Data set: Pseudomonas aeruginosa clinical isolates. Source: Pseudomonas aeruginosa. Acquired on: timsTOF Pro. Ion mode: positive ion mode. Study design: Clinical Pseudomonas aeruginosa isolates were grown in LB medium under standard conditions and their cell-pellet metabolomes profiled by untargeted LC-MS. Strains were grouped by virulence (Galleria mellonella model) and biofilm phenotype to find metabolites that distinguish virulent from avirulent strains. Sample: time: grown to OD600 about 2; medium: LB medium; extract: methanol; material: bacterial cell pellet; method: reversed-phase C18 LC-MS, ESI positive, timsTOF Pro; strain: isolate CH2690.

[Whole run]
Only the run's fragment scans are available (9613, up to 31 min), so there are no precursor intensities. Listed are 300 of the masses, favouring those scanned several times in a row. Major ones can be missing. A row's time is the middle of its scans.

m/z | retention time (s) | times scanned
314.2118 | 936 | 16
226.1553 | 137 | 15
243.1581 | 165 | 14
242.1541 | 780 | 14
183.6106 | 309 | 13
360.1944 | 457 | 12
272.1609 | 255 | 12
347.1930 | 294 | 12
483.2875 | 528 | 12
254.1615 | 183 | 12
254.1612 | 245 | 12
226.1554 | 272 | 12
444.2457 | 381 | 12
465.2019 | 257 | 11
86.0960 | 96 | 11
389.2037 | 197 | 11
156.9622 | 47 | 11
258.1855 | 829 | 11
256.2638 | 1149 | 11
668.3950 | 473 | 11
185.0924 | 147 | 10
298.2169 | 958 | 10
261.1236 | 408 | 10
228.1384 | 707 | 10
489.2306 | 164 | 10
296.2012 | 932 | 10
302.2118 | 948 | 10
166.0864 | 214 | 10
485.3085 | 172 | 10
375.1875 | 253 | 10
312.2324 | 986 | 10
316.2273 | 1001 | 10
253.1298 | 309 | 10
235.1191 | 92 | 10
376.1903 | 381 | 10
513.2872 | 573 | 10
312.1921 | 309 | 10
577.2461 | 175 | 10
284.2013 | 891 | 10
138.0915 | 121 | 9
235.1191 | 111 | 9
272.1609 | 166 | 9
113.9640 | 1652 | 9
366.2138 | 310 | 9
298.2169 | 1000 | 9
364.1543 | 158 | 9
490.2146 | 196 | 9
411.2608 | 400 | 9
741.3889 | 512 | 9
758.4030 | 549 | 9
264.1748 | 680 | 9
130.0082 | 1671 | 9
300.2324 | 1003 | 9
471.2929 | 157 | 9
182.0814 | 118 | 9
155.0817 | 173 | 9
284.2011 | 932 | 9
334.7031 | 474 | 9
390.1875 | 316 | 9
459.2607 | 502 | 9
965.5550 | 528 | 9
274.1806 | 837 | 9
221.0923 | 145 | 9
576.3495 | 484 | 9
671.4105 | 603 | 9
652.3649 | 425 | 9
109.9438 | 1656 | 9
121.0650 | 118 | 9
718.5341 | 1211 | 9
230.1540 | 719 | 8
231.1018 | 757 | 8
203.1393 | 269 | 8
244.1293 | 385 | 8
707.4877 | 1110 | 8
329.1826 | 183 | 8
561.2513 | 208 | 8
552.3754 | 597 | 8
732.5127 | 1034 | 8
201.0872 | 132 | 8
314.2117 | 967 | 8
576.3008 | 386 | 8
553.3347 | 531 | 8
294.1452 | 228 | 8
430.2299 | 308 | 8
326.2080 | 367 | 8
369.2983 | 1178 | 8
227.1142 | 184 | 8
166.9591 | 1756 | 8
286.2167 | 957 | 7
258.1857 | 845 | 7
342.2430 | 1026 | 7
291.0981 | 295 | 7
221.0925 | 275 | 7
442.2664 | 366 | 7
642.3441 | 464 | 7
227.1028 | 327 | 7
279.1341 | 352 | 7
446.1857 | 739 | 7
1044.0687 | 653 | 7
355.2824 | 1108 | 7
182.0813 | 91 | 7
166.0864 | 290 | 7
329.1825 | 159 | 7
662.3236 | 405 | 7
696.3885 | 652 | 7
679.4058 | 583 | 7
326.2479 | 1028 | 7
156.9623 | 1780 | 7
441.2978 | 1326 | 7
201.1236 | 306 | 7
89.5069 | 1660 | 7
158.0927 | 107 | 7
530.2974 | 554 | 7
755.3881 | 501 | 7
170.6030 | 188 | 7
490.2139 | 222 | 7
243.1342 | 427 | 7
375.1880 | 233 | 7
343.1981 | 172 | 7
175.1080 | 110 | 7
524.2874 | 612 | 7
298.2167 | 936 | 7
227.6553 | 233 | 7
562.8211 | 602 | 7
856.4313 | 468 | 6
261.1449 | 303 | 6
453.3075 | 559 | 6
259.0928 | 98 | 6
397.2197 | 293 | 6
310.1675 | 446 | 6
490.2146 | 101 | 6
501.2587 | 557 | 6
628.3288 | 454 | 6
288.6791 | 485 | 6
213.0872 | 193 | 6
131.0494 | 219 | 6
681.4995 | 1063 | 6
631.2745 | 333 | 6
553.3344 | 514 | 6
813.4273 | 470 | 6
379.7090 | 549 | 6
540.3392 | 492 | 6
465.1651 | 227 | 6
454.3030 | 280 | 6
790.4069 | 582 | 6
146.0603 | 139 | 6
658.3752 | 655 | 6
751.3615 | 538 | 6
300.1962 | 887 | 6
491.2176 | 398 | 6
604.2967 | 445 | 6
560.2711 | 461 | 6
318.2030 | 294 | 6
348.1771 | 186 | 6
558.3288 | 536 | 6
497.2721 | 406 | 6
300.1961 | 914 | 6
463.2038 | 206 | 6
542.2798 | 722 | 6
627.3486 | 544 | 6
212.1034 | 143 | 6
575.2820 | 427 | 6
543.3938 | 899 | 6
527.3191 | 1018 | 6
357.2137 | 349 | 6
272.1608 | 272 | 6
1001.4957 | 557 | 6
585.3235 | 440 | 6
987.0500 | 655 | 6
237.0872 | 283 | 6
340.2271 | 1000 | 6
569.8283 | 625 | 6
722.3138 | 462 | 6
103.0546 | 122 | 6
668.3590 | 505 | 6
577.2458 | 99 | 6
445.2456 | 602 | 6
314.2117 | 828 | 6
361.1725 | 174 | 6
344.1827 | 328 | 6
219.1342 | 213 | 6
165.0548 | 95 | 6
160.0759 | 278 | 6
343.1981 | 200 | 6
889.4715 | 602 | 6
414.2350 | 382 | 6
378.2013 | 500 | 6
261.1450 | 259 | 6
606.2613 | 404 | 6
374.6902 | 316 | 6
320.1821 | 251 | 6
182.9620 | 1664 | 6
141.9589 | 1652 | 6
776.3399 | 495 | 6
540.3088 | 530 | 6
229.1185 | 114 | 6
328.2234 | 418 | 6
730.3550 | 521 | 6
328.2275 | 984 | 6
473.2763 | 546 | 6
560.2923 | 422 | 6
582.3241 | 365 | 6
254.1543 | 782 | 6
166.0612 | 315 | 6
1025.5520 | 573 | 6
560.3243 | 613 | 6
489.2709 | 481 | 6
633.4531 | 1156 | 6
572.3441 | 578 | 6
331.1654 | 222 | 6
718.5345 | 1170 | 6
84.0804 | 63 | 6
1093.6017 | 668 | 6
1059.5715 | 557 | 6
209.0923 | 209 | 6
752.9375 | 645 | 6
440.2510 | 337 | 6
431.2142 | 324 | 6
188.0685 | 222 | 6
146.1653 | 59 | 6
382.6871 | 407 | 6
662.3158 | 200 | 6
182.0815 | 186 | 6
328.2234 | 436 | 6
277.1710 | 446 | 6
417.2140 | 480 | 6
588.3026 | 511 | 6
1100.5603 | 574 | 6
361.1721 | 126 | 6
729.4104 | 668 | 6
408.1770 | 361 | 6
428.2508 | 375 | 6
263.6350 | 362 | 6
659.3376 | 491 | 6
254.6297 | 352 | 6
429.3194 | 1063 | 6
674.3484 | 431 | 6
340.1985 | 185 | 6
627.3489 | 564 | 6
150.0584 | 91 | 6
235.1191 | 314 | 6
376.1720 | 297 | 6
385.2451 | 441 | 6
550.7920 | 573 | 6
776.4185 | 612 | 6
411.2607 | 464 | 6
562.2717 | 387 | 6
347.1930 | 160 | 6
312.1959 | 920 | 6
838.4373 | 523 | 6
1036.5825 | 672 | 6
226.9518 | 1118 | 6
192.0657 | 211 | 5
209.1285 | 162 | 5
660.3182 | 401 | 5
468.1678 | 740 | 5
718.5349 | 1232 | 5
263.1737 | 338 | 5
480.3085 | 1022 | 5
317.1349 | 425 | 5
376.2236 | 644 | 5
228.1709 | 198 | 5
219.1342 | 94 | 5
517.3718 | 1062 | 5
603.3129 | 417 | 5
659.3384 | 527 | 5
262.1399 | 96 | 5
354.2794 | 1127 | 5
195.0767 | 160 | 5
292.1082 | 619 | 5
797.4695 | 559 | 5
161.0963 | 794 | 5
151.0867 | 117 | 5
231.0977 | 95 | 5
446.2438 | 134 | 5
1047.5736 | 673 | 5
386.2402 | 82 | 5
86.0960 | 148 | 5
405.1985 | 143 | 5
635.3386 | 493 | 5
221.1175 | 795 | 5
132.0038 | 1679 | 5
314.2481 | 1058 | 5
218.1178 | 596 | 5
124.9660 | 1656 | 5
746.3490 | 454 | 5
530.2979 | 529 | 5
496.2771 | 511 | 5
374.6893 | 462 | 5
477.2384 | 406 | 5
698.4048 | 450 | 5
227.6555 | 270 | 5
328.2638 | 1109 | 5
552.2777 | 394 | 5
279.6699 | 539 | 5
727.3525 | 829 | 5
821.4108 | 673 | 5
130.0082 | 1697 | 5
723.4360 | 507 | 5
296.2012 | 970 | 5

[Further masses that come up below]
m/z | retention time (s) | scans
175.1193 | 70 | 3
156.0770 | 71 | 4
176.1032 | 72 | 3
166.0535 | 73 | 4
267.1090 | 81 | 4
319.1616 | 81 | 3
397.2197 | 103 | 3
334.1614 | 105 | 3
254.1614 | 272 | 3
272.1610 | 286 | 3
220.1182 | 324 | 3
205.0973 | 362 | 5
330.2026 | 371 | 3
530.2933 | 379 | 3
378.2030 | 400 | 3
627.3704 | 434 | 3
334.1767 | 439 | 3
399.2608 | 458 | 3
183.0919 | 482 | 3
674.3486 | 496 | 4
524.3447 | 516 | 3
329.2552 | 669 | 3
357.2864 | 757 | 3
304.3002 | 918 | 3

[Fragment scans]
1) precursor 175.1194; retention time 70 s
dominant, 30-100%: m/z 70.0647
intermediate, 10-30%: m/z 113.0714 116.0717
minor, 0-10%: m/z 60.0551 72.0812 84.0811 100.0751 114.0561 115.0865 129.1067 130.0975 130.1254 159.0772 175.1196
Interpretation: Tentative: Arginine (C6H14N4O2, [M+H]+), O=C(O)C(N)CCCNC(=N)N, or a close isomer. Belongs to Organic acids and derivatives / Carboxylic acids and derivatives.
Assigned peaks:
  70.0647: C4H8N+
  72.0812: C4H10N+
  130.0975: C5H12N3O+ (loss of CH3NO)
  175.1196: C6H15N4O2+ (precursor)

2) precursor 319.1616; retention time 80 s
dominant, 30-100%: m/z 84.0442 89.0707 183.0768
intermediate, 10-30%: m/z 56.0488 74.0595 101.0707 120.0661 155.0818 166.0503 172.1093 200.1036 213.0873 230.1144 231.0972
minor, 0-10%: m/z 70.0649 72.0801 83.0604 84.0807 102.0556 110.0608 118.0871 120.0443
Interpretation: Tentatively Ala-Gln-Thr, CC(N)C(=O)NC(CCC(N)=O)C(=O)NC(C(=O)O)C(C)O or a related isomer (C12H22N4O6, [M+H]+). Estimated probability 0.52. Likely class: Polypeptides.
Assigned peaks:
  56.0488: C3H6N+
  70.0649: C4H8N+
  72.0801: C4H10N+
  74.0595: C3H8NO+
  83.0604: C4H7N2+
  84.0442: C4H6NO+
  84.0807: C5H10N+
  89.0707: C3H9N2O+
  101.0707: C4H9N2O+
  102.0556: C4H8NO2+
  110.0608: C6H8NO+
  118.0871: C5H12NO2+
  120.0443: C7H6NO+
  120.0661: C4H10NO3+
  155.0818: C7H11N2O2+
  166.0503: C8H8NO3+
  183.0768: C8H11N2O3+
  200.1036: C8H14N3O3+
  213.0873: C9H13N2O4+
  230.1144: C9H16N3O4+ (loss of C3H7NO2)
  231.0972: C9H15N2O5+ (loss of C3H8N2O)
Possible structures for C12H22N4O6 [M+H]+ (probability):
  Ala-Gln-Thr, CC(N)C(=O)NC(CCC(N)=O)C(=O)NC(C(=O)O)C(C)O (0.37)
  none of these (0.63)

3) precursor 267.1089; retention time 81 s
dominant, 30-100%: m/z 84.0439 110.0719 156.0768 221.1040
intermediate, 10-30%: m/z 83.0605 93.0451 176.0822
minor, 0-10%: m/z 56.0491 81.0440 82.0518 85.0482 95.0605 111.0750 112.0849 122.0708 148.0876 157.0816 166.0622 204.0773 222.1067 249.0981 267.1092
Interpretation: Tentatively O=C1CCC(C(=O)NC(Cc2cnc[nH]2)C(=O)O)N1 or a related isomer (C11H14N4O4, [M+H]+). Estimated probability 0.62. Likely class: Carboxylic acids and derivatives.
Assigned peaks:
  56.0491: C3H6N+
  81.0440: C4H5N2+
  83.0605: C4H7N2+
  84.0439: C4H6NO+
  93.0451: C5H5N2+
  95.0605: C5H7N2+
  110.0719: C5H8N3+
  156.0768: C6H10N3O2+
  176.0822: C9H10N3O+ (loss of C2H5NO3)
  221.1040: C10H13N4O2+ (loss of CH2O2)
  249.0981: C11H13N4O3+ (loss of H2O)
  267.1092: C11H15N4O4+ (precursor)

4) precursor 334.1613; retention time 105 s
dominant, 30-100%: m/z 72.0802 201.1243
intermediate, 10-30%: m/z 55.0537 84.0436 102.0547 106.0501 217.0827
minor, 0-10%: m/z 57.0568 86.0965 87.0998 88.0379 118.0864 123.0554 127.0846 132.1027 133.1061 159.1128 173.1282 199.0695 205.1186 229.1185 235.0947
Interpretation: Likely Val-Glu-Ser, CC(C)C(N)C(=O)NC(CCC(=O)O)C(=O)NC(CO)C(=O)O or a close isomer (C13H23N3O7, [M+H]+). Estimated probability 0.72.
Assigned peaks:
  55.0537: C4H7+
  72.0802: C4H10N+
  84.0436: C4H6NO+
  86.0965: C5H12N+
  102.0547: C4H8NO2+
  106.0501: C3H8NO3+
  118.0864: C5H12NO2+
  123.0554: C6H7N2O+
  132.1027: C6H14NO2+
  159.1128: C7H15N2O2+
  201.1243: C9H17N2O3+
  205.1186: C8H17N2O4+
  217.0827: C8H13N2O5+
  229.1185: C10H17N2O4+

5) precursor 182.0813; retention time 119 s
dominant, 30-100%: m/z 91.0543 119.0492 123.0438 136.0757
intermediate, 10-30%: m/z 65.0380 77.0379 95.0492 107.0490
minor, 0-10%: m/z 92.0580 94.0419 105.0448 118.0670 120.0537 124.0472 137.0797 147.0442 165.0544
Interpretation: Neutral formula C9H11NO3 ([M+H]+); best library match Tyrosine, SMILES c1cc(O)ccc1CC(N)C(=O)O. Compound class: Carboxylic acids and derivatives.
Assigned peaks:
  65.0380: C5H5+
  77.0379: C6H5+ phenyl
  91.0543: C7H7+ benzyl/tropylium
  95.0492: C6H7O+ from *c1ccc(O)cc1
  107.0490: C7H7O+ hydroxybenzyl
  119.0492: C8H7O+ (loss of CH5NO2)
  123.0438: C7H7O2+ (loss of C2H5NO)
  136.0757: C8H10NO+ tyrosine immonium
  147.0442: C9H7O2+ (loss of H2O + NH3)
  165.0544: C9H9O3+ (loss of NH3)

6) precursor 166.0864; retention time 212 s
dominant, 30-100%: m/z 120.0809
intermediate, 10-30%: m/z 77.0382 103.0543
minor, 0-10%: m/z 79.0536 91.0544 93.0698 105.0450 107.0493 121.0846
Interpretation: Phenylalanine, C9H11NO2, [M+H]+, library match (level 2). SMILES NC(Cc1ccccc1)C(=O)O. (Carboxylic acids and derivatives).
Assigned peaks:
  77.0382: C6H5+ phenyl
  79.0536: C6H7+ from *c1ccccc1
  91.0544: C7H7+ benzyl/tropylium
  93.0698: C7H9+ from *Cc1ccccc1
  103.0543: C8H7+ (loss of CH5NO2)
  107.0493: C7H7O+ (loss of C2H5NO)
  120.0809: C8H10N+ phenylalanine immonium

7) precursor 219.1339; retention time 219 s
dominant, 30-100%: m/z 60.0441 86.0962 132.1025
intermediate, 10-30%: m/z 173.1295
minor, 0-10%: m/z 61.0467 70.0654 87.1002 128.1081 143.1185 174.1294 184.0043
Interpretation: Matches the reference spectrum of Serylleucine. Formula C9H18N2O4, ion [M+H]+, structure CC(C)CC(NC(=O)C(N)CO)C(=O)O. No standard was run, so an isomer is possible. Class: Organic acids and derivatives / Carboxylic acids and derivatives.
Assigned peaks:
  60.0441: C2H6NO+
  70.0654: C4H8N+
  86.0962: C5H12N+
  132.1025: C6H14NO2+ (loss of C3H5NO2)
  173.1295: C8H17N2O2+ (loss of CH2O2)

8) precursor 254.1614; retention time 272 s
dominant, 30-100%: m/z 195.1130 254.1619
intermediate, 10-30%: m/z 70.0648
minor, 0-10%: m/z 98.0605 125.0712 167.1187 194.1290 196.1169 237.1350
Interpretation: Tentatively Verpacamide A, NC(N)=NCCCC1NC(=O)C2CCCN2C1=O or a related isomer (C11H19N5O2, [M+H]+). Estimated probability 0.60. Likely class: Carboxylic acids and derivatives.
Assigned peaks:
  70.0648: C4H8N+
  98.0605: C5H8NO+
  125.0712: C6H9N2O+
  167.1187: C9H15N2O+ (loss of C2H5N3O)
  194.1290: C10H16N3O+ (loss of CH4N2O)
  195.1130: C10H15N2O2+ (loss of CH5N3)
  254.1619: C11H20N5O2+ (precursor)

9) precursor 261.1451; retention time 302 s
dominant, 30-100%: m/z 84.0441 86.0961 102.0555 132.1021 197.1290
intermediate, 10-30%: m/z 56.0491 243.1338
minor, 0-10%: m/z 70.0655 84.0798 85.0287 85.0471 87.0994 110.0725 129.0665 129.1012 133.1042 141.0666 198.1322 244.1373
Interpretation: Tentatively Glu-Leu, CC(C)CC(NC(=O)C(N)CCC(=O)O)C(=O)O or a related isomer (C11H20N2O5, [M+H]+). Estimated probability 0.52. Likely class: Carboxylic acids and derivatives.
Assigned peaks:
  56.0491: C3H6N+
  84.0441: C4H6NO+
  86.0961: C5H12N+
  102.0555: C4H8NO2+
  129.0665: C5H9N2O2+
  132.1021: C6H14NO2+
  197.1290: C10H17N2O2+ (loss of CH2O2 + H2O)
  243.1338: C11H19N2O4+ (loss of H2O)
Possible structures for C11H20N2O5 [M+H]+ (probability):
  Glu-Leu, CC(C)CC(NC(=O)C(N)CCC(=O)O)C(=O)O (0.49)
  glutamylisoleucine, CCC(C)C(NC(=O)C(N)CCC(=O)O)C(=O)O (0.04)
  none of these (0.47)

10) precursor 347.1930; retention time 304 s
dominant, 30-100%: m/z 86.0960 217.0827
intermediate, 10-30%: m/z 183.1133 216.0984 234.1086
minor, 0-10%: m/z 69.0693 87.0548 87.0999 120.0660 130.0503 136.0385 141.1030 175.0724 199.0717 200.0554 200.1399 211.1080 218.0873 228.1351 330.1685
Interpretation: Tentatively Ile-Asn-Thr, CCC(C)C(N)C(=O)NC(CC(N)=O)C(=O)NC(C(=O)O)C(C)O or a related isomer (C14H26N4O6, [M+H]+). Estimated probability 0.52. Likely class: Polypeptides.
Assigned peaks:
  69.0693: C5H9+
  86.0960: C5H12N+
  87.0548: C3H7N2O+
  120.0660: C4H10NO3+
  130.0503: C5H8NO3+
  136.0385: C7H6NO2+
  183.1133: C9H15N2O2+
  200.1399: C9H18N3O2+
  211.1080: C10H15N2O3+
  216.0984: C8H14N3O4+
  217.0827: C8H13N2O5+
  228.1351: C10H18N3O3+
  234.1086: C8H16N3O5+
Possible structures for C14H26N4O6 [M+H]+ (probability):
  Ile-Asn-Thr, CCC(C)C(N)C(=O)NC(CC(N)=O)C(=O)NC(C(=O)O)C(C)O (0.42)
  Leu-Asn-Thr, CC(C)CC(N)C(=O)NC(CC(N)=O)C(=O)NC(C(=O)O)C(C)O (0.07)
  none of these (0.51)

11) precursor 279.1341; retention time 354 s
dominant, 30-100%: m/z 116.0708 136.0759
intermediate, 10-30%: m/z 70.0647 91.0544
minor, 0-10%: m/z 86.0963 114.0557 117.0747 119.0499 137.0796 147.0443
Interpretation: Level 2: tyrosyl-proline | C14H18N2O4 | [M+H]+ | NC(Cc1ccc(O)cc1)C(=O)N1CCCC1C(=O)O. Belongs to Organic acids and derivatives > Carboxylic acids and derivatives.
Assigned peaks:
  70.0647: C4H8N+ pyrrolinium (proline/pyrrolidine immonium)
  91.0544: C7H7+ benzyl/tropylium
  114.0557: C5H8NO2+ from *N1CCCC1C(=O)O
  116.0708: C5H10NO2+ from *N1CCCC1C(=O)O
  119.0499: C8H7O+
  136.0759: C8H10NO+ tyrosine immonium
  147.0443: C9H7O2+

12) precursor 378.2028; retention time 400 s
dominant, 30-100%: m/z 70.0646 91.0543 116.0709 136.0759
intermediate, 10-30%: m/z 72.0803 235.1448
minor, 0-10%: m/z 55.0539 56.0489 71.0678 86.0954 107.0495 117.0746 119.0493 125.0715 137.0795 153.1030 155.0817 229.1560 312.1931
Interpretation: Tentatively Tyr-Val-Pro, CC(C)C(NC(=O)C(N)Cc1ccc(O)cc1)C(=O)N1CCCC1C(=O)O or a related isomer (C19H27N3O5, [M+H]+). Estimated probability 0.63. Likely class: Carboxylic acids and derivatives.
Assigned peaks:
  55.0539: C4H7+
  56.0489: C3H6N+
  70.0646: C4H8N+
  72.0803: C4H10N+
  91.0543: C7H7+
  116.0709: C5H10NO2+
  119.0493: C8H7O+
  136.0759: C8H10NO+
  235.1448: C13H19N2O2+

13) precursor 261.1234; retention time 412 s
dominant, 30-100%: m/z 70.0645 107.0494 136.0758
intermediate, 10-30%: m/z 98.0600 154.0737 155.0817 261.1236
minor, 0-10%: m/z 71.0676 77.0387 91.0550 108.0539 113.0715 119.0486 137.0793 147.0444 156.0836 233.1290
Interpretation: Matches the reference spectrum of cyclo(tyrosyl-prolyl). Formula C14H16N2O3, ion [M+H]+, structure O=C1C(Cc2ccc(O)cc2)N=C(O)C2CCCN12. Compound class: Carboxylic acids and derivatives.
Assigned peaks:
  70.0645: C4H8N+ pyrrolinium (proline/pyrrolidine immonium)
  98.0600: C5H8NO+
  107.0494: C7H7O+ hydroxybenzyl
  113.0715: C5H9N2O+
  119.0486: C8H7O+
  136.0758: C8H10NO+ tyrosine immonium
  147.0444: C9H7O2+
  154.0737: C7H10N2O2+•
  155.0817: C7H11N2O2+ from *C1N=C(O)C2CCCN2C1=O
  233.1290: C13H17N2O2+ (loss of CO)
  261.1236: C14H17N2O3+ (precursor)

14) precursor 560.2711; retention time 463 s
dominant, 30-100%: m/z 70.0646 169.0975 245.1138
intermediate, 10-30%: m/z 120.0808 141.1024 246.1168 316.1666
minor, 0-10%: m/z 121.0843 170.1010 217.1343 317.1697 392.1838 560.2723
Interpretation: Likely CC(N)C(=O)N1CCCC1C(=O)NC(Cc1ccccc1)C(=O)N1CCCC1C(=O)NC(CCC(=O)O)C(=O)O or a close isomer (C27H37N5O8, [M+H]+). Estimated probability 0.77. Likely class: Polypeptides.
Assigned peaks:
  70.0646: C4H8N+
  120.0808: C8H10N+
  141.1024: C7H13N2O+
  169.0975: C8H13N2O2+
  217.1343: C13H17N2O+
  245.1138: C10H17N2O5+
  316.1666: C17H22N3O3+
  560.2723: C27H38N5O8+ (precursor)

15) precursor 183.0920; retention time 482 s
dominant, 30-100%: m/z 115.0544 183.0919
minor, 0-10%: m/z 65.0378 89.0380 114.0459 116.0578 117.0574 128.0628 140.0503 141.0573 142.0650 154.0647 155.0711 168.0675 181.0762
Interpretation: Likely Harman, Cc1nccc2c1[nH]c1ccccc12 (C12H10N2, [M+H]+). Estimated probability 0.81. Likely class: Harmala alkaloids.
Assigned peaks:
  89.0380: C7H5+ (loss of C5H6N2)
  115.0544: C9H7+ (loss of C3H4N2)
  140.0503: C10H6N+ (loss of C2H5N)
  142.0650: C10H8N+ (loss of C2H3N)
  154.0647: C11H8N+ (loss of CH3N)
  183.0919: C12H11N2+ (precursor)
Possible structures for C12H10N2 [M+H]+ (probability):
  Harman, Cc1nccc2c1[nH]c1ccccc12 (0.81)
  none of these (0.19)

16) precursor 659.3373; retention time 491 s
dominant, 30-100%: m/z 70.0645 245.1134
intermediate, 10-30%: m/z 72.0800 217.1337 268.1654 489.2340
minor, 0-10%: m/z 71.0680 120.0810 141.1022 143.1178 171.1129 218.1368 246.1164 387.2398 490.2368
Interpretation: Likely CC(NC(=O)C(N)C(C)C)C(=O)N1CCCC1C(=O)NC(Cc1ccccc1)C(=O)N1CCCC1C(=O)NC(CCC(=O)O)C(=O)O or a close isomer (C32H46N6O9, [M+H]+). Estimated probability 0.74. Likely class: Carboxylic acids and derivatives.
Assigned peaks:
  70.0645: C4H8N+
  72.0800: C4H10N+
  120.0810: C8H10N+
  171.1129: C8H15N2O2+
  217.1337: C13H17N2O+
  245.1134: C10H17N2O5+
  268.1654: C13H22N3O3+
  489.2340: C24H33N4O7+

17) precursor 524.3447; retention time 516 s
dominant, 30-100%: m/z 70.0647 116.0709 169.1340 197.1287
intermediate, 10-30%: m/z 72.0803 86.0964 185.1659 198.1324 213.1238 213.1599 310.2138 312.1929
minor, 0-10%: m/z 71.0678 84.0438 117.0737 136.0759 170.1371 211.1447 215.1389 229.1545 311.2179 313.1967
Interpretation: Tentatively CC(C)CC(NC(=O)C(N)C(C)C)C(=O)N1CCCC1C(=O)NC(C(=O)N1CCCC1C(=O)O)C(C)C or a related isomer (C26H45N5O6, [M+H]+). Estimated probability 0.60. Likely class: Polypeptides.
Assigned peaks:
  70.0647: C4H8N+
  72.0803: C4H10N+
  86.0964: C5H12N+
  116.0709: C5H10NO2+
  169.1340: C9H17N2O+
  185.1659: C10H21N2O+
  197.1287: C10H17N2O2+
  213.1238: C10H17N2O3+
  213.1599: C11H21N2O2+
  215.1389: C10H19N2O3+
  310.2138: C16H28N3O3+
  312.1929: C15H26N3O4+

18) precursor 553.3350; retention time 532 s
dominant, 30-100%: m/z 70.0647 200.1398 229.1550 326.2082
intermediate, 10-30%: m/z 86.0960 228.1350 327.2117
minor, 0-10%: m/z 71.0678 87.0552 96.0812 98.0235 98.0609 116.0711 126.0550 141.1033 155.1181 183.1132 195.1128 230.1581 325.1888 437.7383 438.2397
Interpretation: Tentatively CCC(C)C(NC(=O)C(N)CC(N)=O)C(=O)N1CCCC1C(=O)N1CCCC1C(=O)NC(CC(C)C)C(=O)O or a related isomer (C26H44N6O7, [M+H]+). Estimated probability 0.53. Likely class: Polypeptides.
Assigned peaks:
  70.0647: C4H8N+
  86.0960: C5H12N+
  155.1181: C8H15N2O+
  200.1398: C9H18N3O2+
  228.1350: C10H18N3O3+
  229.1550: C11H21N2O3+
  326.2082: C16H28N3O4+

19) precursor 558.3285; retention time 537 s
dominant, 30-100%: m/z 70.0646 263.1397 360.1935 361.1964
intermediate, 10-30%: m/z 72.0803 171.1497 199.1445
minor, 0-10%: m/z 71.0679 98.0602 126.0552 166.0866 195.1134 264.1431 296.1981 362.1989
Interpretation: Likely CC(C)C(N)C(=O)NC(C(=O)N1CCCC1C(=O)N1CCCC1C(=O)NC(Cc1ccccc1)C(=O)O)C(C)C or a close isomer (C29H43N5O6, [M+H]+). Estimated probability 0.79. Likely class: Polypeptides.
Assigned peaks:
  70.0646: C4H8N+
  72.0803: C4H10N+
  98.0602: C5H8NO+
  126.0552: C6H8NO2+
  171.1497: C9H19N2O+
  195.1134: C10H15N2O2+
  199.1445: C10H19N2O2+
  263.1397: C14H19N2O3+

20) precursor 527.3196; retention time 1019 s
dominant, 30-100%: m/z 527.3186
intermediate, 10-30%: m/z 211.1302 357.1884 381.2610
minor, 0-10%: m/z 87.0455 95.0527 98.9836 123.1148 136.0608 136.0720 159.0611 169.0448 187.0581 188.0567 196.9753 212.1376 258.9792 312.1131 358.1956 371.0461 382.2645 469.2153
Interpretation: Likely Rha-C10-C10, CCCCCCCC(CC(=O)O)OC(=O)CC(CCCCCCC)OC1OC(C)C(O)C(O)C1O or a close isomer (C26H48O9, [M+Na]+). Estimated probability 0.77. Likely class: Fatty Acyls.
Assigned peaks:
  187.0581: C6H12NaO5+
  211.1302: C10H20NaO3+
  357.1884: C16H30NaO7+
  381.2610: C20H38NaO5+
  527.3186: C26H48NaO9+ (precursor)

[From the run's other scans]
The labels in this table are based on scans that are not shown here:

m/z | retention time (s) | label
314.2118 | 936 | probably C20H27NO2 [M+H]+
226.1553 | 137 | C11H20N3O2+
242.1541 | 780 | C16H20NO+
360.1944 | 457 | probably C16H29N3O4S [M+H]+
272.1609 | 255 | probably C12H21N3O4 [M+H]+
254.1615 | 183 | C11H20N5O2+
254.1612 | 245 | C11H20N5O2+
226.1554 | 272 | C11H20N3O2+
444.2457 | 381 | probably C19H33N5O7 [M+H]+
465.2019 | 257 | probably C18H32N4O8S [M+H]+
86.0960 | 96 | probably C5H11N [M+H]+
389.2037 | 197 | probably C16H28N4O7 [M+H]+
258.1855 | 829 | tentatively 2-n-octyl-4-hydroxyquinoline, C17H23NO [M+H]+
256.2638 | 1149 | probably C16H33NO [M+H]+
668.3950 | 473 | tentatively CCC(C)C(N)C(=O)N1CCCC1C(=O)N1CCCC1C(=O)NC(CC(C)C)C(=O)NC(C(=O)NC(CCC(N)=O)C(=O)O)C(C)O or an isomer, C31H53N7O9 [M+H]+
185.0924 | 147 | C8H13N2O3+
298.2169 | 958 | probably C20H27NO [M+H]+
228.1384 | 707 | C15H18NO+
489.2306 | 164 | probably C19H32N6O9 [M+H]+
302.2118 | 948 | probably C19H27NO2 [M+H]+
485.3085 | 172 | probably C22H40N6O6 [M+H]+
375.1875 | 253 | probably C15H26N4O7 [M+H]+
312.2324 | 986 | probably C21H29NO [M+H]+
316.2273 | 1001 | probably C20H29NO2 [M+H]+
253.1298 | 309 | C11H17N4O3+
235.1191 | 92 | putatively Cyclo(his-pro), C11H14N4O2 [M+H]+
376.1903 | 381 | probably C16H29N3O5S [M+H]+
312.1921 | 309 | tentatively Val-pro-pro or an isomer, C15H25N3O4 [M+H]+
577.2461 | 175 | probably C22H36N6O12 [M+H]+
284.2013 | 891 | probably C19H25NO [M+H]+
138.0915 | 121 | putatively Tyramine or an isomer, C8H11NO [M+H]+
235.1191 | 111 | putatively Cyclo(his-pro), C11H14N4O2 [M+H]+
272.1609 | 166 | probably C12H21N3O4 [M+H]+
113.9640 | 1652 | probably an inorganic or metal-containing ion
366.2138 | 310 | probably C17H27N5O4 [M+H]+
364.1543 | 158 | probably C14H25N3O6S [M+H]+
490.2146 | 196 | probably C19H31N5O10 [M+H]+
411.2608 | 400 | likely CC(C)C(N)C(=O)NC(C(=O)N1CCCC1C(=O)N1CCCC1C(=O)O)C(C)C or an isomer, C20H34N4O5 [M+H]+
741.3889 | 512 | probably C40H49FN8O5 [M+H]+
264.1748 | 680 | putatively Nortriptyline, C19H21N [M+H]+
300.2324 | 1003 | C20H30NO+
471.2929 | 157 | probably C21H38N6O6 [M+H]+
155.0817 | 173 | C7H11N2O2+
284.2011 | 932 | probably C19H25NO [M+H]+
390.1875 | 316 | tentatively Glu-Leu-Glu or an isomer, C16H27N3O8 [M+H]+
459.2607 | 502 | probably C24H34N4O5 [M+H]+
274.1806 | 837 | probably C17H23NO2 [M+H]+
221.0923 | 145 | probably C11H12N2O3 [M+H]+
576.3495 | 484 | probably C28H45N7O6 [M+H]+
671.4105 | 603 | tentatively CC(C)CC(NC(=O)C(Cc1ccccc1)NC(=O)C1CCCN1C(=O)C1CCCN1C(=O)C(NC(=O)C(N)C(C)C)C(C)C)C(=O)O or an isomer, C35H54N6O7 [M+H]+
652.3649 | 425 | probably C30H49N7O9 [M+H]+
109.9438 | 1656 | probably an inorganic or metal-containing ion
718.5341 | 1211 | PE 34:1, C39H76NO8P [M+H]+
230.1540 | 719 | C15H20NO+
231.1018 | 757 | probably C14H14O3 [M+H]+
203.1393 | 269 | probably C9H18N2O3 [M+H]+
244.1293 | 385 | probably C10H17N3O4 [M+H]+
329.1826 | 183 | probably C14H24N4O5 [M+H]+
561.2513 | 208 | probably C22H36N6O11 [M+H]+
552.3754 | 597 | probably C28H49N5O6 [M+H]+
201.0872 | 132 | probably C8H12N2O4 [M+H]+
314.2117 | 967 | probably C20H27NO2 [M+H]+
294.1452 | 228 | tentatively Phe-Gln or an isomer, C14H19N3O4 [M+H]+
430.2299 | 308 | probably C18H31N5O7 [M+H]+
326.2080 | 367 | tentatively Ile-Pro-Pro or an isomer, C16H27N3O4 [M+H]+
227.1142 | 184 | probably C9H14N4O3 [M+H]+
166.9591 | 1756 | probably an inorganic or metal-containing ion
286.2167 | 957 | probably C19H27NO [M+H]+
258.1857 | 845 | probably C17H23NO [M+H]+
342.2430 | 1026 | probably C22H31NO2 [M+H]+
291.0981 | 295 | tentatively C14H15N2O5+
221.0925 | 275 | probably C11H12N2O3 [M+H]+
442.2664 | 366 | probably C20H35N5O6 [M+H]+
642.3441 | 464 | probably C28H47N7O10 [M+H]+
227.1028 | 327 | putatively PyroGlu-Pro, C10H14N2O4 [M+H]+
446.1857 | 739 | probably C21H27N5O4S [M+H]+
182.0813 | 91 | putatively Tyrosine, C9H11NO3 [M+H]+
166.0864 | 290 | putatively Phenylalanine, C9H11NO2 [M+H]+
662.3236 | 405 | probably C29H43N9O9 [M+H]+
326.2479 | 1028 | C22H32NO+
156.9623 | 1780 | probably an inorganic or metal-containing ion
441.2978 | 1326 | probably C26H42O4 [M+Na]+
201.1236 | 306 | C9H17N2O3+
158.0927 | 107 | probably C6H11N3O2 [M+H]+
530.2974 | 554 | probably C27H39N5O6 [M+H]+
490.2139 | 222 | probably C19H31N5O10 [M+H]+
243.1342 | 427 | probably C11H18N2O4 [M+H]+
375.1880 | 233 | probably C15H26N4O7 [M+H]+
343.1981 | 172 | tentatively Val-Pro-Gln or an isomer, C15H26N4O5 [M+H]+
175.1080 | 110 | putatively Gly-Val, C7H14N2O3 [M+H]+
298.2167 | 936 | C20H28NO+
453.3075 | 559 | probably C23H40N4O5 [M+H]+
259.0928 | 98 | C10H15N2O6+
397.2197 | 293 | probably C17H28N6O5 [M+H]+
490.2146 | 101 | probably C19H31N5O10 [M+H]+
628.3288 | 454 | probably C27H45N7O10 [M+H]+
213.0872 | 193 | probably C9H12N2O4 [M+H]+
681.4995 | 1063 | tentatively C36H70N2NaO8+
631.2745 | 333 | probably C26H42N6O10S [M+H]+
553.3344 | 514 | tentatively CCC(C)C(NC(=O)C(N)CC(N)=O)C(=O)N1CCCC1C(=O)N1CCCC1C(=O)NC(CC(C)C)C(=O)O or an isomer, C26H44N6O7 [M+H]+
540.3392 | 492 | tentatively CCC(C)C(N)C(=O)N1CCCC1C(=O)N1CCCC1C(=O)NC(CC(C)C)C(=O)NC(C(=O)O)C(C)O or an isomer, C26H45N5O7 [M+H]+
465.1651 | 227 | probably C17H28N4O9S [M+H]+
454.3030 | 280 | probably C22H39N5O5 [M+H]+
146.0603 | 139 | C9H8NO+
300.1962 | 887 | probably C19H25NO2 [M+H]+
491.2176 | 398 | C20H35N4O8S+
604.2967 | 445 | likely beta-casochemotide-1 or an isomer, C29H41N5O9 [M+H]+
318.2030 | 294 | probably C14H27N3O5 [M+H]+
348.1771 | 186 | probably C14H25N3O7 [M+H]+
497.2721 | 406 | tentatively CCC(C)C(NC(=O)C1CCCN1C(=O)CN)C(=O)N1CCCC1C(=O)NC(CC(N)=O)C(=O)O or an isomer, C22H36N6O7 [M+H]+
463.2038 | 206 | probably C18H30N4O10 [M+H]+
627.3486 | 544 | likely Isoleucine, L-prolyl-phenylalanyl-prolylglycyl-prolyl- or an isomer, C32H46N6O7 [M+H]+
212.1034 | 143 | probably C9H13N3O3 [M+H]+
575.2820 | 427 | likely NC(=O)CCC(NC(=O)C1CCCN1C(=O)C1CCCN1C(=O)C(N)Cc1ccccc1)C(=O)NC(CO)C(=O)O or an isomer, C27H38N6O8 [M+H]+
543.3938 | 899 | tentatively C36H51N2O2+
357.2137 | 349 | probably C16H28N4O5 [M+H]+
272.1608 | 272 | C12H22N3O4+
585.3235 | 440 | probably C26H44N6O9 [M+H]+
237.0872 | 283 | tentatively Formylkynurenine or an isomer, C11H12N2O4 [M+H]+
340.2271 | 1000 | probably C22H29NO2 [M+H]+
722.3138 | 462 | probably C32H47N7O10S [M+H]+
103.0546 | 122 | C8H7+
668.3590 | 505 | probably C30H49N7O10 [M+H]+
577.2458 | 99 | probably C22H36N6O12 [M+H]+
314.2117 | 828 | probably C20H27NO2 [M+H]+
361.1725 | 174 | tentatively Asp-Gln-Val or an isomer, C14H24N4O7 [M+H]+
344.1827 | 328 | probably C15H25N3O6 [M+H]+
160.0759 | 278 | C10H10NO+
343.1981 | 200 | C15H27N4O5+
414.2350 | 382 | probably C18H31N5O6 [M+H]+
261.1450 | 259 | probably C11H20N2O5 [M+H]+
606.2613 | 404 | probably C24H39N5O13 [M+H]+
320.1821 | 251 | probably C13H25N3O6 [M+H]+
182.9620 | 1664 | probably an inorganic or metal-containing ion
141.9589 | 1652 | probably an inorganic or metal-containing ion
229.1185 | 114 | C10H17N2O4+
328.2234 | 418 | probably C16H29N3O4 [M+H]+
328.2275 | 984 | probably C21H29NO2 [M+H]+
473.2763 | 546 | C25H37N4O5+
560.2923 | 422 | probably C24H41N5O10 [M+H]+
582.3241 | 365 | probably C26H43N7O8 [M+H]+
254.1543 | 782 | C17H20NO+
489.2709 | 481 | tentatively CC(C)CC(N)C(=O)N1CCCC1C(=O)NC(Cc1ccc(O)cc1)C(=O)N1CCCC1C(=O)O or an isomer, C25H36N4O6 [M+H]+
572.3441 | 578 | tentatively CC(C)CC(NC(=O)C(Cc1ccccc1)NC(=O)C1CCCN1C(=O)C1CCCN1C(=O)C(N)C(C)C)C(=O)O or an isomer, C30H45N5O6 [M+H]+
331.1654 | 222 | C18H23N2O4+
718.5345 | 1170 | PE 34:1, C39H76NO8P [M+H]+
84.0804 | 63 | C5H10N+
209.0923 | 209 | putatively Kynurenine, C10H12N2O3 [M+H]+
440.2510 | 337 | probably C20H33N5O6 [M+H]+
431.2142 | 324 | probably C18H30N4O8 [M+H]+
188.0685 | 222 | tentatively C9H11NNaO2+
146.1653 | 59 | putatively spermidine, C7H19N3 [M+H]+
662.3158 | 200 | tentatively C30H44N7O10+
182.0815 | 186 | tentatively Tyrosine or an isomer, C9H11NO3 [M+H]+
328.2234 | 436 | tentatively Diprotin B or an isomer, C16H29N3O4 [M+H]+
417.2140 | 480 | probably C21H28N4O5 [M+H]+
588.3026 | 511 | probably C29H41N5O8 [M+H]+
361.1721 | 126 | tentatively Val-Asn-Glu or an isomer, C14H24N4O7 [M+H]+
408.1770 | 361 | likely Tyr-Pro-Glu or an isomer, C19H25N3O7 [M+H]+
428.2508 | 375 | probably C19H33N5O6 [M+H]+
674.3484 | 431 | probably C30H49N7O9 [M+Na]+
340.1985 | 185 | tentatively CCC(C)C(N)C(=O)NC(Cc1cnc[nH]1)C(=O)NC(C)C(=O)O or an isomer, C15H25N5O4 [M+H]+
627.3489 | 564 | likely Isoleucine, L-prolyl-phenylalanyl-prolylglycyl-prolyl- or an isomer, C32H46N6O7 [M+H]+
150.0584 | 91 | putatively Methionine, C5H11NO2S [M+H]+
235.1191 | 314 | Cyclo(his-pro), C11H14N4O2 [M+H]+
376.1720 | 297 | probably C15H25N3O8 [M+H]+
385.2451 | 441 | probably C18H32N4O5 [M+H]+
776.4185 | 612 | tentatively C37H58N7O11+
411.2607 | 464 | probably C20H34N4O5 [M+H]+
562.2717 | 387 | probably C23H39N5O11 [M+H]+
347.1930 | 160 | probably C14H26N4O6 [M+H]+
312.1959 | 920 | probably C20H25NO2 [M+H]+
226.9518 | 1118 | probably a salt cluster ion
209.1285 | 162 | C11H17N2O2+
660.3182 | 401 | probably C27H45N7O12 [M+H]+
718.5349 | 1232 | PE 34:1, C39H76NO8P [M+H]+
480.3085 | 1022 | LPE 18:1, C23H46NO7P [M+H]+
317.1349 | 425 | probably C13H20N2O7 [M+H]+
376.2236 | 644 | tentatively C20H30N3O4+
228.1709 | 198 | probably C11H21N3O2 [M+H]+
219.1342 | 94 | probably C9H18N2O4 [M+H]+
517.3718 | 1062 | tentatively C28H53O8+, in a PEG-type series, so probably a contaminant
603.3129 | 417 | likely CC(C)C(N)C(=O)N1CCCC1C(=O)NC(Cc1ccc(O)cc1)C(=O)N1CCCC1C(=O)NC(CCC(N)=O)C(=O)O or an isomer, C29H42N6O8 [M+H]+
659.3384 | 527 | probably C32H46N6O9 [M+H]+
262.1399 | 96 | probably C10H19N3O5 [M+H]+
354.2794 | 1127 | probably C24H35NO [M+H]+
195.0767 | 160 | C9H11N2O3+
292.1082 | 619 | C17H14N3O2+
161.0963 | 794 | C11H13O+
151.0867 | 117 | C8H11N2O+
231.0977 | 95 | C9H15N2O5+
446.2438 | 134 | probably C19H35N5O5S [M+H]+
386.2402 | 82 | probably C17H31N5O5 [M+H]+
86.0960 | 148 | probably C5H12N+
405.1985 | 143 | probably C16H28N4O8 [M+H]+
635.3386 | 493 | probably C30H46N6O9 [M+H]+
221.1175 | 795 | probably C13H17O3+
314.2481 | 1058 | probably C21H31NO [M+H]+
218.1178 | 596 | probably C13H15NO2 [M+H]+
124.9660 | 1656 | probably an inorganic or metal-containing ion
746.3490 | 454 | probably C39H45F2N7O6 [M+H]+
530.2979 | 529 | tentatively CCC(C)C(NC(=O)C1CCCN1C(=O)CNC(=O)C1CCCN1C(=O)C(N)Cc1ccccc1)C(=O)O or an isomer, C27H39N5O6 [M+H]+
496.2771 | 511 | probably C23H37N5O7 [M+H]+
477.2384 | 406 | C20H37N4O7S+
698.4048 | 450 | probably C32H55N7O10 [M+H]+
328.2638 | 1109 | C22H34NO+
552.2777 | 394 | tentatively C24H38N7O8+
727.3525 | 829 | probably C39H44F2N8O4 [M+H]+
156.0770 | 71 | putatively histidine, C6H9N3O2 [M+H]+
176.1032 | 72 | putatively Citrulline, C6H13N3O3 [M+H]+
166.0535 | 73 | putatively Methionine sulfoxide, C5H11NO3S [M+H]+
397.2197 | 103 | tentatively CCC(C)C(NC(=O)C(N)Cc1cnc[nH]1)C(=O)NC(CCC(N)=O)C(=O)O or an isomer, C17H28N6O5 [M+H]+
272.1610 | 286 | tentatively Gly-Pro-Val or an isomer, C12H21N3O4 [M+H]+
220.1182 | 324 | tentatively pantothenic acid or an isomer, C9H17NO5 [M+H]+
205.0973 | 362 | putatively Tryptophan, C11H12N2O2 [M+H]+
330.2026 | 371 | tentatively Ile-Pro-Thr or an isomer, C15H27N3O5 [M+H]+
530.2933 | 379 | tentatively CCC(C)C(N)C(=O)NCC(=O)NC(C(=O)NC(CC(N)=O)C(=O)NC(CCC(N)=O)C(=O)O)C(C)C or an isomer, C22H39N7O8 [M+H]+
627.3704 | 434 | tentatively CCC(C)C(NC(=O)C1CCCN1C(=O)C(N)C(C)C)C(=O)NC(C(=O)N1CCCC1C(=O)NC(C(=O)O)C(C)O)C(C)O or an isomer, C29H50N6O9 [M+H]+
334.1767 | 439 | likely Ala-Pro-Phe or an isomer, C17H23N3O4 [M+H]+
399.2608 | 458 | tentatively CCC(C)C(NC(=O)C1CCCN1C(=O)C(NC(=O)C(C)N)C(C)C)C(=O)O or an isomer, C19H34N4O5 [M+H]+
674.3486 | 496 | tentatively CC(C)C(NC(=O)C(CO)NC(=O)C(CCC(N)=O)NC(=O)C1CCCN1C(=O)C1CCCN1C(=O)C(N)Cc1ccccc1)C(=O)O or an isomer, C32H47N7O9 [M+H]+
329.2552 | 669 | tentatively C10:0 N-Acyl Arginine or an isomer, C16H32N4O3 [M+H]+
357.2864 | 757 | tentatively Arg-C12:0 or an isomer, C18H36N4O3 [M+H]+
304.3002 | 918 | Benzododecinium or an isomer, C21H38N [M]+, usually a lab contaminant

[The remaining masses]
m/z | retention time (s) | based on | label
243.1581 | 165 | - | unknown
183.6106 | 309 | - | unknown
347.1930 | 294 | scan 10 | tentatively Ile-Asn-Thr or an isomer, C14H26N4O6 [M+H]+
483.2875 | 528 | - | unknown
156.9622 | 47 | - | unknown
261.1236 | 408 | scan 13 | putatively cyclo(tyrosyl-prolyl), C14H16N2O3 [M+H]+
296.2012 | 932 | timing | probably [M+H-H2O]+ of the molecule that gives 314.2118 (C20H27NO2)
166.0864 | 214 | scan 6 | putatively Phenylalanine, C9H11NO2 [M+H]+
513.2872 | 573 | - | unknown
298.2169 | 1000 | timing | probably [M+H-H2O]+ of the molecule that gives 316.2273 (C20H29NO2)
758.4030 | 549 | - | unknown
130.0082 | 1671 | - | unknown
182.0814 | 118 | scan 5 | putatively Tyrosine, C9H11NO3 [M+H]+
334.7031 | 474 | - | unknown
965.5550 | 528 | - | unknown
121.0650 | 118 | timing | probably [M+H-NH3]+ of the molecule that gives 138.0915 (putatively Tyramine or an isomer)
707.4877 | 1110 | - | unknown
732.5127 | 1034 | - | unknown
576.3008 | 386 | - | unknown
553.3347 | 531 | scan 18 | tentatively CCC(C)C(NC(=O)C(N)CC(N)=O)C(=O)N1CCCC1C(=O)N1CCCC1C(=O)NC(CC(C)C)C(=O)O or an isomer, C26H44N6O7 [M+H]+
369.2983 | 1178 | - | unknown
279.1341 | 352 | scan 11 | putatively tyrosyl-proline, C14H18N2O4 [M+H]+
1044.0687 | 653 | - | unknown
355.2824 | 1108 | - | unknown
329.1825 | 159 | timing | probably [M+H-H2O]+ of the molecule that gives 347.1930 (C14H26N4O6)
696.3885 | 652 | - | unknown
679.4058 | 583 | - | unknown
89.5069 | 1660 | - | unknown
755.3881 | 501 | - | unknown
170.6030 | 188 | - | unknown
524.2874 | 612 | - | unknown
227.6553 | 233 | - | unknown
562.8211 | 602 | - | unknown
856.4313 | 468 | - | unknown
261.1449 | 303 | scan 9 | tentatively Glu-Leu or an isomer, C11H20N2O5 [M+H]+
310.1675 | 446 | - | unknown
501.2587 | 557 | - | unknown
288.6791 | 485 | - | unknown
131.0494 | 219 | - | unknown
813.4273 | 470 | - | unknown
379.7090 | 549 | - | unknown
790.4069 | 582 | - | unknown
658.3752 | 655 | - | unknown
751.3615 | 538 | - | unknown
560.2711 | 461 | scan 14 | likely CC(N)C(=O)N1CCCC1C(=O)NC(Cc1ccccc1)C(=O)N1CCCC1C(=O)NC(CCC(=O)O)C(=O)O or an isomer, C27H37N5O8 [M+H]+
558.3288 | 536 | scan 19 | likely CC(C)C(N)C(=O)NC(C(=O)N1CCCC1C(=O)N1CCCC1C(=O)NC(Cc1ccccc1)C(=O)O)C(C)C or an isomer, C29H43N5O6 [M+H]+
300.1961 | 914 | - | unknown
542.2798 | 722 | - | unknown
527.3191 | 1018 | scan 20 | likely Rha-C10-C10 or an isomer, C26H48O9 [M+Na]+
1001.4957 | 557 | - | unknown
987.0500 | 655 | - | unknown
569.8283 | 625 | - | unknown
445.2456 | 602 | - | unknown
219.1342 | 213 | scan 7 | putatively Serylleucine or an isomer, C9H18N2O4 [M+H]+
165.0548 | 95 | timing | probably [M+H-NH3]+ of the molecule that gives 182.0813 (putatively Tyrosine)
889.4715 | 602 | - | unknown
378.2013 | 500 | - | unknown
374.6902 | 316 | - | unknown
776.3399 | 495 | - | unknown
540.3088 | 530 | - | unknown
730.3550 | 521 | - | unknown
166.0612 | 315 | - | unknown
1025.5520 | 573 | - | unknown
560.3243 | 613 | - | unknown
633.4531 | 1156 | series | probably an ethoxylated polymer, one of a series 44.026 Da apart in neutral mass
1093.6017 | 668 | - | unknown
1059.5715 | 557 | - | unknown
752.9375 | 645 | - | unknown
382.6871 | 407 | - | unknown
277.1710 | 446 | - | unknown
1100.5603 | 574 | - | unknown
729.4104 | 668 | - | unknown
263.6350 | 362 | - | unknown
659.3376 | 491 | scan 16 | likely CC(NC(=O)C(N)C(C)C)C(=O)N1CCCC1C(=O)NC(Cc1ccccc1)C(=O)N1CCCC1C(=O)NC(CCC(=O)O)C(=O)O or an isomer, C32H46N6O9 [M+H]+
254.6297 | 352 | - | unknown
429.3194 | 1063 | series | probably an ethoxylated polymer, one of a series 44.026 Da apart in neutral mass
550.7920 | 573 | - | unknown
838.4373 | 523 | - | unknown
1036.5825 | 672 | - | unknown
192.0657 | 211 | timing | probably [M+H-NH3]+ of the molecule that gives 209.0923 (putatively Kynurenine)
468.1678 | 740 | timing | probably [M+Na]+ of the molecule that gives 446.1857 (C21H27N5O4S)
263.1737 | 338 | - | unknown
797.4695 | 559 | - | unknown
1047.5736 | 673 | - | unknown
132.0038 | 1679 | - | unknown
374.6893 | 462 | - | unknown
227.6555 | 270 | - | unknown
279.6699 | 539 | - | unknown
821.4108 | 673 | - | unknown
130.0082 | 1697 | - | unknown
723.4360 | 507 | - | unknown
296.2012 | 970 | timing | probably [M+H-H2O]+ of the molecule that gives 314.2117 (C20H27NO2)
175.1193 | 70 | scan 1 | tentatively Arginine or an isomer, C6H14N4O2 [M+H]+
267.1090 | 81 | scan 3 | tentatively O=C1CCC(C(=O)NC(Cc2cnc[nH]2)C(=O)O)N1 or an isomer, C11H14N4O4 [M+H]+
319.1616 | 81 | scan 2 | tentatively Ala-Gln-Thr or an isomer, C12H22N4O6 [M+H]+
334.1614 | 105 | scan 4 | likely Val-Glu-Ser or an isomer, C13H23N3O7 [M+H]+
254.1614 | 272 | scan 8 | tentatively Verpacamide A or an isomer, C11H19N5O2 [M+H]+
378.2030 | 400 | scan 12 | tentatively Tyr-Val-Pro or an isomer, C19H27N3O5 [M+H]+
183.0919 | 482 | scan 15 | likely Harman, C12H10N2 [M+H]+
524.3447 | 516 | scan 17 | tentatively CC(C)CC(NC(=O)C(N)C(C)C)C(=O)N1CCCC1C(=O)NC(C(=O)N1CCCC1C(=O)O)C(C)C or an isomer, C26H45N5O6 [M+H]+

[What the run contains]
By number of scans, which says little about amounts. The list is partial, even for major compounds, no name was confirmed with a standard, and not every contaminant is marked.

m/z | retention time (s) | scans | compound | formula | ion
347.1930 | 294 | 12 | tentatively Ile-Asn-Thr or an isomer | C14H26N4O6 | [M+H]+
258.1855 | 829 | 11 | tentatively 2-n-octyl-4-hydroxyquinoline | C17H23NO | [M+H]+
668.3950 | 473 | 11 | tentatively CCC(C)C(N)C(=O)N1CCCC1C(=O)N1CCCC1C(=O)NC(CC(C)C)C(=O)NC(C(=O)NC(CCC(N)=O)C(=O)O)C(C)O or an isomer | C31H53N7O9 | [M+H]+
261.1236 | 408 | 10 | putatively cyclo(tyrosyl-prolyl) | C14H16N2O3 | [M+H]+
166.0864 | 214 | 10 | putatively Phenylalanine | C9H11NO2 | [M+H]+
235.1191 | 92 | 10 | putatively Cyclo(his-pro) | C11H14N4O2 | [M+H]+
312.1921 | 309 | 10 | tentatively Val-pro-pro or an isomer | C15H25N3O4 | [M+H]+
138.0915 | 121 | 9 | putatively Tyramine or an isomer | C8H11NO | [M+H]+
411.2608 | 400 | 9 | likely CC(C)C(N)C(=O)NC(C(=O)N1CCCC1C(=O)N1CCCC1C(=O)O)C(C)C or an isomer | C20H34N4O5 | [M+H]+
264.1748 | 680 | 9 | putatively Nortriptyline | C19H21N | [M+H]+
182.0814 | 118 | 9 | putatively Tyrosine | C9H11NO3 | [M+H]+
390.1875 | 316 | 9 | tentatively Glu-Leu-Glu or an isomer | C16H27N3O8 | [M+H]+
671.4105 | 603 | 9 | tentatively CC(C)CC(NC(=O)C(Cc1ccccc1)NC(=O)C1CCCN1C(=O)C1CCCN1C(=O)C(NC(=O)C(N)C(C)C)C(C)C)C(=O)O or an isomer | C35H54N6O7 | [M+H]+
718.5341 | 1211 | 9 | PE 34:1 | C39H76NO8P | [M+H]+
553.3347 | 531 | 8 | tentatively CCC(C)C(NC(=O)C(N)CC(N)=O)C(=O)N1CCCC1C(=O)N1CCCC1C(=O)NC(CC(C)C)C(=O)O or an isomer | C26H44N6O7 | [M+H]+
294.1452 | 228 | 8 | tentatively Phe-Gln or an isomer | C14H19N3O4 | [M+H]+
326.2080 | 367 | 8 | tentatively Ile-Pro-Pro or an isomer | C16H27N3O4 | [M+H]+
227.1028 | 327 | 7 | putatively PyroGlu-Pro | C10H14N2O4 | [M+H]+
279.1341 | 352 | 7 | putatively tyrosyl-proline | C14H18N2O4 | [M+H]+
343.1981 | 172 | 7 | tentatively Val-Pro-Gln or an isomer | C15H26N4O5 | [M+H]+
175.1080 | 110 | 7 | putatively Gly-Val | C7H14N2O3 | [M+H]+
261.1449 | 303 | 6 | tentatively Glu-Leu or an isomer | C11H20N2O5 | [M+H]+
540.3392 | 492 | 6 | tentatively CCC(C)C(N)C(=O)N1CCCC1C(=O)N1CCCC1C(=O)NC(CC(C)C)C(=O)NC(C(=O)O)C(C)O or an isomer | C26H45N5O7 | [M+H]+
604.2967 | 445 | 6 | likely beta-casochemotide-1 or an isomer | C29H41N5O9 | [M+H]+
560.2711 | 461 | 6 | likely CC(N)C(=O)N1CCCC1C(=O)NC(Cc1ccccc1)C(=O)N1CCCC1C(=O)NC(CCC(=O)O)C(=O)O or an isomer | C27H37N5O8 | [M+H]+
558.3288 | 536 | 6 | likely CC(C)C(N)C(=O)NC(C(=O)N1CCCC1C(=O)N1CCCC1C(=O)NC(Cc1ccccc1)C(=O)O)C(C)C or an isomer | C29H43N5O6 | [M+H]+
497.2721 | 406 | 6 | tentatively CCC(C)C(NC(=O)C1CCCN1C(=O)CN)C(=O)N1CCCC1C(=O)NC(CC(N)=O)C(=O)O or an isomer | C22H36N6O7 | [M+H]+
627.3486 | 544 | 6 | likely Isoleucine, L-prolyl-phenylalanyl-prolylglycyl-prolyl- or an isomer | C32H46N6O7 | [M+H]+
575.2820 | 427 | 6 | likely NC(=O)CCC(NC(=O)C1CCCN1C(=O)C1CCCN1C(=O)C(N)Cc1ccccc1)C(=O)NC(CO)C(=O)O or an isomer | C27H38N6O8 | [M+H]+
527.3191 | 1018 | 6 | likely Rha-C10-C10 or an isomer | C26H48O9 | [M+Na]+
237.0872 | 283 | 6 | tentatively Formylkynurenine or an isomer | C11H12N2O4 | [M+H]+
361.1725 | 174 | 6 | tentatively Asp-Gln-Val or an isomer | C14H24N4O7 | [M+H]+
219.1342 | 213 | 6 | putatively Serylleucine or an isomer | C9H18N2O4 | [M+H]+
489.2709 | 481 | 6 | tentatively CC(C)CC(N)C(=O)N1CCCC1C(=O)NC(Cc1ccc(O)cc1)C(=O)N1CCCC1C(=O)O or an isomer | C25H36N4O6 | [M+H]+
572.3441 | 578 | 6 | tentatively CC(C)CC(NC(=O)C(Cc1ccccc1)NC(=O)C1CCCN1C(=O)C1CCCN1C(=O)C(N)C(C)C)C(=O)O or an isomer | C30H45N5O6 | [M+H]+
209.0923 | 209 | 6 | putatively Kynurenine | C10H12N2O3 | [M+H]+
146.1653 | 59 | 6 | putatively spermidine | C7H19N3 | [M+H]+
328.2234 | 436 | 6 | tentatively Diprotin B or an isomer | C16H29N3O4 | [M+H]+
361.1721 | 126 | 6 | tentatively Val-Asn-Glu or an isomer | C14H24N4O7 | [M+H]+
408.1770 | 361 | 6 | likely Tyr-Pro-Glu or an isomer | C19H25N3O7 | [M+H]+
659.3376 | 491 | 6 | likely CC(NC(=O)C(N)C(C)C)C(=O)N1CCCC1C(=O)NC(Cc1ccccc1)C(=O)N1CCCC1C(=O)NC(CCC(=O)O)C(=O)O or an isomer | C32H46N6O9 | [M+H]+
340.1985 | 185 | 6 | tentatively CCC(C)C(N)C(=O)NC(Cc1cnc[nH]1)C(=O)NC(C)C(=O)O or an isomer | C15H25N5O4 | [M+H]+
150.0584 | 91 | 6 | putatively Methionine | C5H11NO2S | [M+H]+
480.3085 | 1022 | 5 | LPE 18:1 | C23H46NO7P | [M+H]+
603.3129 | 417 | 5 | likely CC(C)C(N)C(=O)N1CCCC1C(=O)NC(Cc1ccc(O)cc1)C(=O)N1CCCC1C(=O)NC(CCC(N)=O)C(=O)O or an isomer | C29H42N6O8 | [M+H]+
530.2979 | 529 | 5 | tentatively CCC(C)C(NC(=O)C1CCCN1C(=O)CNC(=O)C1CCCN1C(=O)C(N)Cc1ccccc1)C(=O)O or an isomer | C27H39N5O6 | [M+H]+
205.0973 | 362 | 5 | putatively Tryptophan | C11H12N2O2 | [M+H]+
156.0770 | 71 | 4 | putatively histidine | C6H9N3O2 | [M+H]+
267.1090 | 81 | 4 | tentatively O=C1CCC(C(=O)NC(Cc2cnc[nH]2)C(=O)O)N1 or an isomer | C11H14N4O4 | [M+H]+
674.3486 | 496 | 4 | tentatively CC(C)C(NC(=O)C(CO)NC(=O)C(CCC(N)=O)NC(=O)C1CCCN1C(=O)C1CCCN1C(=O)C(N)Cc1ccccc1)C(=O)O or an isomer | C32H47N7O9 | [M+H]+
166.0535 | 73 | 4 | putatively Methionine sulfoxide | C5H11NO3S | [M+H]+
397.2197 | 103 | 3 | tentatively CCC(C)C(NC(=O)C(N)Cc1cnc[nH]1)C(=O)NC(CCC(N)=O)C(=O)O or an isomer | C17H28N6O5 | [M+H]+
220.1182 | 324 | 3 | tentatively pantothenic acid or an isomer | C9H17NO5 | [M+H]+
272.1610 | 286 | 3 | tentatively Gly-Pro-Val or an isomer | C12H21N3O4 | [M+H]+
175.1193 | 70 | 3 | tentatively Arginine or an isomer | C6H14N4O2 | [M+H]+
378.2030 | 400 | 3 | tentatively Tyr-Val-Pro or an isomer | C19H27N3O5 | [M+H]+
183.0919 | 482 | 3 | likely Harman | C12H10N2 | [M+H]+
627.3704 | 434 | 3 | tentatively CCC(C)C(NC(=O)C1CCCN1C(=O)C(N)C(C)C)C(=O)NC(C(=O)N1CCCC1C(=O)NC(C(=O)O)C(C)O)C(C)O or an isomer | C29H50N6O9 | [M+H]+
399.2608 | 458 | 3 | tentatively CCC(C)C(NC(=O)C1CCCN1C(=O)C(NC(=O)C(C)N)C(C)C)C(=O)O or an isomer | C19H34N4O5 | [M+H]+
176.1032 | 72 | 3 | putatively Citrulline | C6H13N3O3 | [M+H]+
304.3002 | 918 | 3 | Benzododecinium or an isomer, usually a lab contaminant | C21H38N | [M]+
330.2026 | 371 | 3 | tentatively Ile-Pro-Thr or an isomer | C15H27N3O5 | [M+H]+
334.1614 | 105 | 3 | likely Val-Glu-Ser or an isomer | C13H23N3O7 | [M+H]+
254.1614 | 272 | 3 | tentatively Verpacamide A or an isomer | C11H19N5O2 | [M+H]+
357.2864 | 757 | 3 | tentatively Arg-C12:0 or an isomer | C18H36N4O3 | [M+H]+
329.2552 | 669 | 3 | tentatively C10:0 N-Acyl Arginine or an isomer | C16H32N4O3 | [M+H]+
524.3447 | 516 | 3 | tentatively CC(C)CC(NC(=O)C(N)C(C)C)C(=O)N1CCCC1C(=O)NC(C(=O)N1CCCC1C(=O)O)C(C)C or an isomer | C26H45N5O6 | [M+H]+
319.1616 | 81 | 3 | tentatively Ala-Gln-Thr or an isomer | C12H22N4O6 | [M+H]+
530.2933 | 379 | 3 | tentatively CCC(C)C(N)C(=O)NCC(=O)NC(C(=O)NC(CC(N)=O)C(=O)NC(CCC(N)=O)C(=O)O)C(C)C or an isomer | C22H39N7O8 | [M+H]+
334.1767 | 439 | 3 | likely Ala-Pro-Phe or an isomer | C17H23N3O4 | [M+H]+